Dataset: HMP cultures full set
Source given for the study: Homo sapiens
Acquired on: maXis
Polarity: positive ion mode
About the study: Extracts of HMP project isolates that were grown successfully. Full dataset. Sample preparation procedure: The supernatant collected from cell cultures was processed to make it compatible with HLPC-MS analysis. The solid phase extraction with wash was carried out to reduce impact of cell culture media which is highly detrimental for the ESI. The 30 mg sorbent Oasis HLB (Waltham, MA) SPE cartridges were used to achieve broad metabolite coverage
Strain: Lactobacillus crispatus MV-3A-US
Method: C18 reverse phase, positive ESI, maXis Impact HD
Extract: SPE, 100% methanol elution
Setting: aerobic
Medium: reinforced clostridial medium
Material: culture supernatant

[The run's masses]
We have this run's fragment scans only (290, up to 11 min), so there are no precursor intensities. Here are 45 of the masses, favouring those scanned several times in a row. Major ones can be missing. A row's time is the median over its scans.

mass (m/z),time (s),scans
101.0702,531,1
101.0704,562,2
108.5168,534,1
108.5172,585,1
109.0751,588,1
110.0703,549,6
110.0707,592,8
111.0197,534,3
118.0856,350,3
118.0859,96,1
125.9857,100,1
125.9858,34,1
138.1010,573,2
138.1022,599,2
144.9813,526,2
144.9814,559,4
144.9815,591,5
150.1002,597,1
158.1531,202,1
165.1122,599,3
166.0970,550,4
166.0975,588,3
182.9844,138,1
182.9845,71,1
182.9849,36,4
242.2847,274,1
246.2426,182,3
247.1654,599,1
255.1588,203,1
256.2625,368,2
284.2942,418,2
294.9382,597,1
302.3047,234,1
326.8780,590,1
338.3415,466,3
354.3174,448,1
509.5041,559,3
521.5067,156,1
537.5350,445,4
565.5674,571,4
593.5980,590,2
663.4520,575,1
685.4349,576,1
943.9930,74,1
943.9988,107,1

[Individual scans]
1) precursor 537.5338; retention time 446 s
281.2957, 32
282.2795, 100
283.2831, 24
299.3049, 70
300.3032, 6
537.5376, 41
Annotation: [M+H]+ of C34H68N2O2; a weak lead is N-[2-(hexadecanoylamino)ethyl]hexadecanamide, CCCCCCCCCCCCCCCC(=O)NCCNC(=O)CCCCCCCCCCCCCCC or something close to it. Estimated probability 0.66. Likely class: Fatty Acyls.
Peak formulas, by exact mass:
- m/z 281.2957 C18H37N2+
- m/z 282.2795 C18H36NO+
- m/z 299.3049 C18H39N2O+
- m/z 537.5376 precursor

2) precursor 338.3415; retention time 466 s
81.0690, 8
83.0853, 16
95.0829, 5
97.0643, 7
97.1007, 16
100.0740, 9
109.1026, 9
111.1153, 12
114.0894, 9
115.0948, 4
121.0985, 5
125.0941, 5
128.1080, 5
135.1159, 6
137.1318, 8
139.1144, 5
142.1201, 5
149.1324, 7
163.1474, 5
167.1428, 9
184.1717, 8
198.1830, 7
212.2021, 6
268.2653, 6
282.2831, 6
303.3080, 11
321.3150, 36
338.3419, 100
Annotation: Ion C22H44NO+, likely [M+H]+ of C22H43NO; structure open. Estimated probability 0.96.
Peak formulas, by exact mass:
- m/z 81.0690 C6H9+
- m/z 83.0853 C6H11+
- m/z 97.0643 C6H9O+
- m/z 97.1007 C7H13+
- m/z 111.1153 C8H15+
- m/z 135.1159 C10H15+
- m/z 137.1318 C10H17+
- m/z 149.1324 C11H17+
- m/z 163.1474 C12H19+
- m/z 167.1428 C11H19O+
- m/z 321.3150 C22H41O+
- m/z 338.3419 precursor

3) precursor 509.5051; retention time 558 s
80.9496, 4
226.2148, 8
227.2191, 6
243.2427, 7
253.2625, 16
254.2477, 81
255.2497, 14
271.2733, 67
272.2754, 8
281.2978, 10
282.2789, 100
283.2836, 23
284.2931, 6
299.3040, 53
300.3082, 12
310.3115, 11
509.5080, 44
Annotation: Ion C32H65N2O2+, likely [M+H]+ of C32H64N2O2; structure open. Estimated probability 0.93.
Peak formulas, by exact mass:
- m/z 226.2148 C14H28NO+
- m/z 243.2427 C14H31N2O+
- m/z 253.2625 C16H33N2+
- m/z 254.2477 C16H32NO+
- m/z 271.2733 C16H35N2O+
- m/z 282.2789 C18H36NO+
- m/z 284.2931 C18H38NO+
- m/z 299.3040 C18H39N2O+
- m/z 310.3115 C20H40NO+
- m/z 509.5080 precursor
Possible structures for C32H64N2O2 [M+H]+ (probability):
- 50% N-[2-(tetradecanoylamino)ethyl]hexadecanamide, CCCCCCCCCCCCCCCC(=O)NCCNC(=O)CCCCCCCCCCCCC
- 50% other

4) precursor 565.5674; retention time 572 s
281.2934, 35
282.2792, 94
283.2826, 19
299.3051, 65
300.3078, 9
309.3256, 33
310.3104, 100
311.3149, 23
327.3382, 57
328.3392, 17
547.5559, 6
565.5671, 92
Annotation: [M+H]+ of C36H72N2O2; probably N-[2-(hexadecanoylamino)ethyl]octadecanamide, CCCCCCCCCCCCCCCCCC(=O)NCCNC(=O)CCCCCCCCCCCCCCC or a near isomer. Estimated probability 0.73.
Peak formulas, by exact mass:
- m/z 281.2934 C18H37N2+
- m/z 282.2792 C18H36NO+
- m/z 299.3051 C18H39N2O+
- m/z 309.3256 C20H41N2+
- m/z 310.3104 C20H40NO+
- m/z 327.3382 C20H43N2O+
- m/z 547.5559 C36H71N2O+
- m/z 565.5671 precursor

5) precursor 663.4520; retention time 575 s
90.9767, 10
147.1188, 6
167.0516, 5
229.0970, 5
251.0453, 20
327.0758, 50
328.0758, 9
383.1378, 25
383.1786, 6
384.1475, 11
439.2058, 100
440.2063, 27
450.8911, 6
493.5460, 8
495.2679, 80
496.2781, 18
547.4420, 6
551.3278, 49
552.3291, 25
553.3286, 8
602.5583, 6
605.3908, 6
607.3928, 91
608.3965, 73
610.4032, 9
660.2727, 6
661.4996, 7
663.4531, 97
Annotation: Ion C42H64O4P+, likely [M+H]+ of C42H63O4P; structure open. A better scan would help confirm this. Estimated probability 0.76.
Peak formulas, by exact mass:
- m/z 229.0970 C11H18O3P+
- m/z 251.0453 C12H12O4P+
- m/z 327.0758 C18H16O4P+
- m/z 383.1378 C22H24O4P+
- m/z 383.1786 C23H28O3P+
- m/z 384.1475 C22H25O4P+•
- m/z 495.2679 C30H40O4P+
- m/z 551.3278 C34H48O4P+
- m/z 607.3928 C38H56O4P+
- m/z 608.3965 C38H57O4P+•
- m/z 663.4531 precursor
Possible structures for C42H63O4P [M+H]+ (probability):
- 29% Tris(2,4-di-tert-butylphenyl)phosphate, CC(C)(C)c1ccc(OP(=O)(Oc2ccc(C(C)(C)C)cc2C(C)(C)C)Oc2ccc(C(C)(C)C)cc2C(C)(C)C)c(C(C)(C)C)c1
- 71% other

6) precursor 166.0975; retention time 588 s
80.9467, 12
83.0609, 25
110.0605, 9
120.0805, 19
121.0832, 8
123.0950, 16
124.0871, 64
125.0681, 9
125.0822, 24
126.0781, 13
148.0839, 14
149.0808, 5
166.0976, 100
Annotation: Ion C8H12N3O+, likely [M+H]+ of C8H11N3O; structure open. Estimated probability 0.83.
Peak formulas, by exact mass:
- m/z 83.0609 C4H7N2+
- m/z 110.0605 C6H8NO+
- m/z 124.0871 C6H10N3+
- m/z 166.0976 precursor
Possible structures for C8H11N3O [M+H]+ (probability):
- 9% N-(2,5-dimethylpyrimidin-4-yl)acetamide, CC(=O)Nc1nc(C)ncc1C (in silico)
- 4% CC(=O)Nc1cnc(C)nc1C (in silico)
- 4% CC(=O)Nc1nc(C)cnc1C (in silico)
- 83% other

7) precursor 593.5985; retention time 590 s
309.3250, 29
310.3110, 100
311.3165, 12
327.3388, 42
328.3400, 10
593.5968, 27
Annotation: [M+H]+ of C38H76N2O2; probably CCCCCCCCCCCCCCCCCC(=O)NCCNC(=O)CCCCCCCCCCCCCCCCC or a near isomer. Estimated probability 0.73.
Peak formulas, by exact mass:
- m/z 309.3250 C20H41N2+
- m/z 310.3110 C20H40NO+
- m/z 593.5968 precursor

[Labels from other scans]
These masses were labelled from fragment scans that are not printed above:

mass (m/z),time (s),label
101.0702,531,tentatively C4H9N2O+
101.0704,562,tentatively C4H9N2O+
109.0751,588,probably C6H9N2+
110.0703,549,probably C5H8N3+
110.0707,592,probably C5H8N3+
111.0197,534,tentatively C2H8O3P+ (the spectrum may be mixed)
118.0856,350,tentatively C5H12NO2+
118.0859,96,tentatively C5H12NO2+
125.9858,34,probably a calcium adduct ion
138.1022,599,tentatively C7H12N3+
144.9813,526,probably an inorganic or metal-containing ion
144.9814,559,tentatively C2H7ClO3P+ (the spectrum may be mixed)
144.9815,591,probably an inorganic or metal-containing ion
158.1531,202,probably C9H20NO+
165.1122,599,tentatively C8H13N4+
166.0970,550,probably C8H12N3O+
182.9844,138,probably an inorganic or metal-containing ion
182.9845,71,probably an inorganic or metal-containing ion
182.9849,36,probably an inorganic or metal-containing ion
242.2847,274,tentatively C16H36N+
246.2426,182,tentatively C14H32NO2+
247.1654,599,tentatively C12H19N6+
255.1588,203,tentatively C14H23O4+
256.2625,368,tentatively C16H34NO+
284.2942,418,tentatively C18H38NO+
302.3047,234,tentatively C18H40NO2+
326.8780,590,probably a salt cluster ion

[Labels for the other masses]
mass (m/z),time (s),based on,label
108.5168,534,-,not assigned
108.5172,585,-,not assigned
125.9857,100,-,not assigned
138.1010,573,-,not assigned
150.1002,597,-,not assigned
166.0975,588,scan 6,probably C8H11N3O [M+H]+
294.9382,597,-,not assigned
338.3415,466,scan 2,probably C22H43NO [M+H]+
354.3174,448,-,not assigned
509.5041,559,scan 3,probably C32H64N2O2 [M+H]+
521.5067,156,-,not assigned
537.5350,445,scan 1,"tentatively N-[2-(hexadecanoylamino)ethyl]hexadecanamide or an isomer, C34H68N2O2 [M+H]+, usually a lab contaminant"
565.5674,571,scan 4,"likely N-[2-(hexadecanoylamino)ethyl]octadecanamide or an isomer, C36H72N2O2 [M+H]+, usually a lab contaminant"
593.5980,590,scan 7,"likely CCCCCCCCCCCCCCCCCC(=O)NCCNC(=O)CCCCCCCCCCCCCCCCC or an isomer, C38H76N2O2 [M+H]+, usually a lab contaminant"
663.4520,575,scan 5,probably C42H63O4P [M+H]+
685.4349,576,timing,probably [M+Na]+ of the molecule that gives 663.4520 (C42H63O4P)
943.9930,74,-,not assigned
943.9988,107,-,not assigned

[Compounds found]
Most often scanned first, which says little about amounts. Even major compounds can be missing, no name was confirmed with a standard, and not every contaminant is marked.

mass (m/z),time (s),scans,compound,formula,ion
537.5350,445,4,"tentatively N-[2-(hexadecanoylamino)ethyl]hexadecanamide or an isomer, usually a lab contaminant",C34H68N2O2,[M+H]+
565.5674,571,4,"likely N-[2-(hexadecanoylamino)ethyl]octadecanamide or an isomer, usually a lab contaminant",C36H72N2O2,[M+H]+
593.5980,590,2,"likely CCCCCCCCCCCCCCCCCC(=O)NCCNC(=O)CCCCCCCCCCCCCCCCC or an isomer, usually a lab contaminant",C38H76N2O2,[M+H]+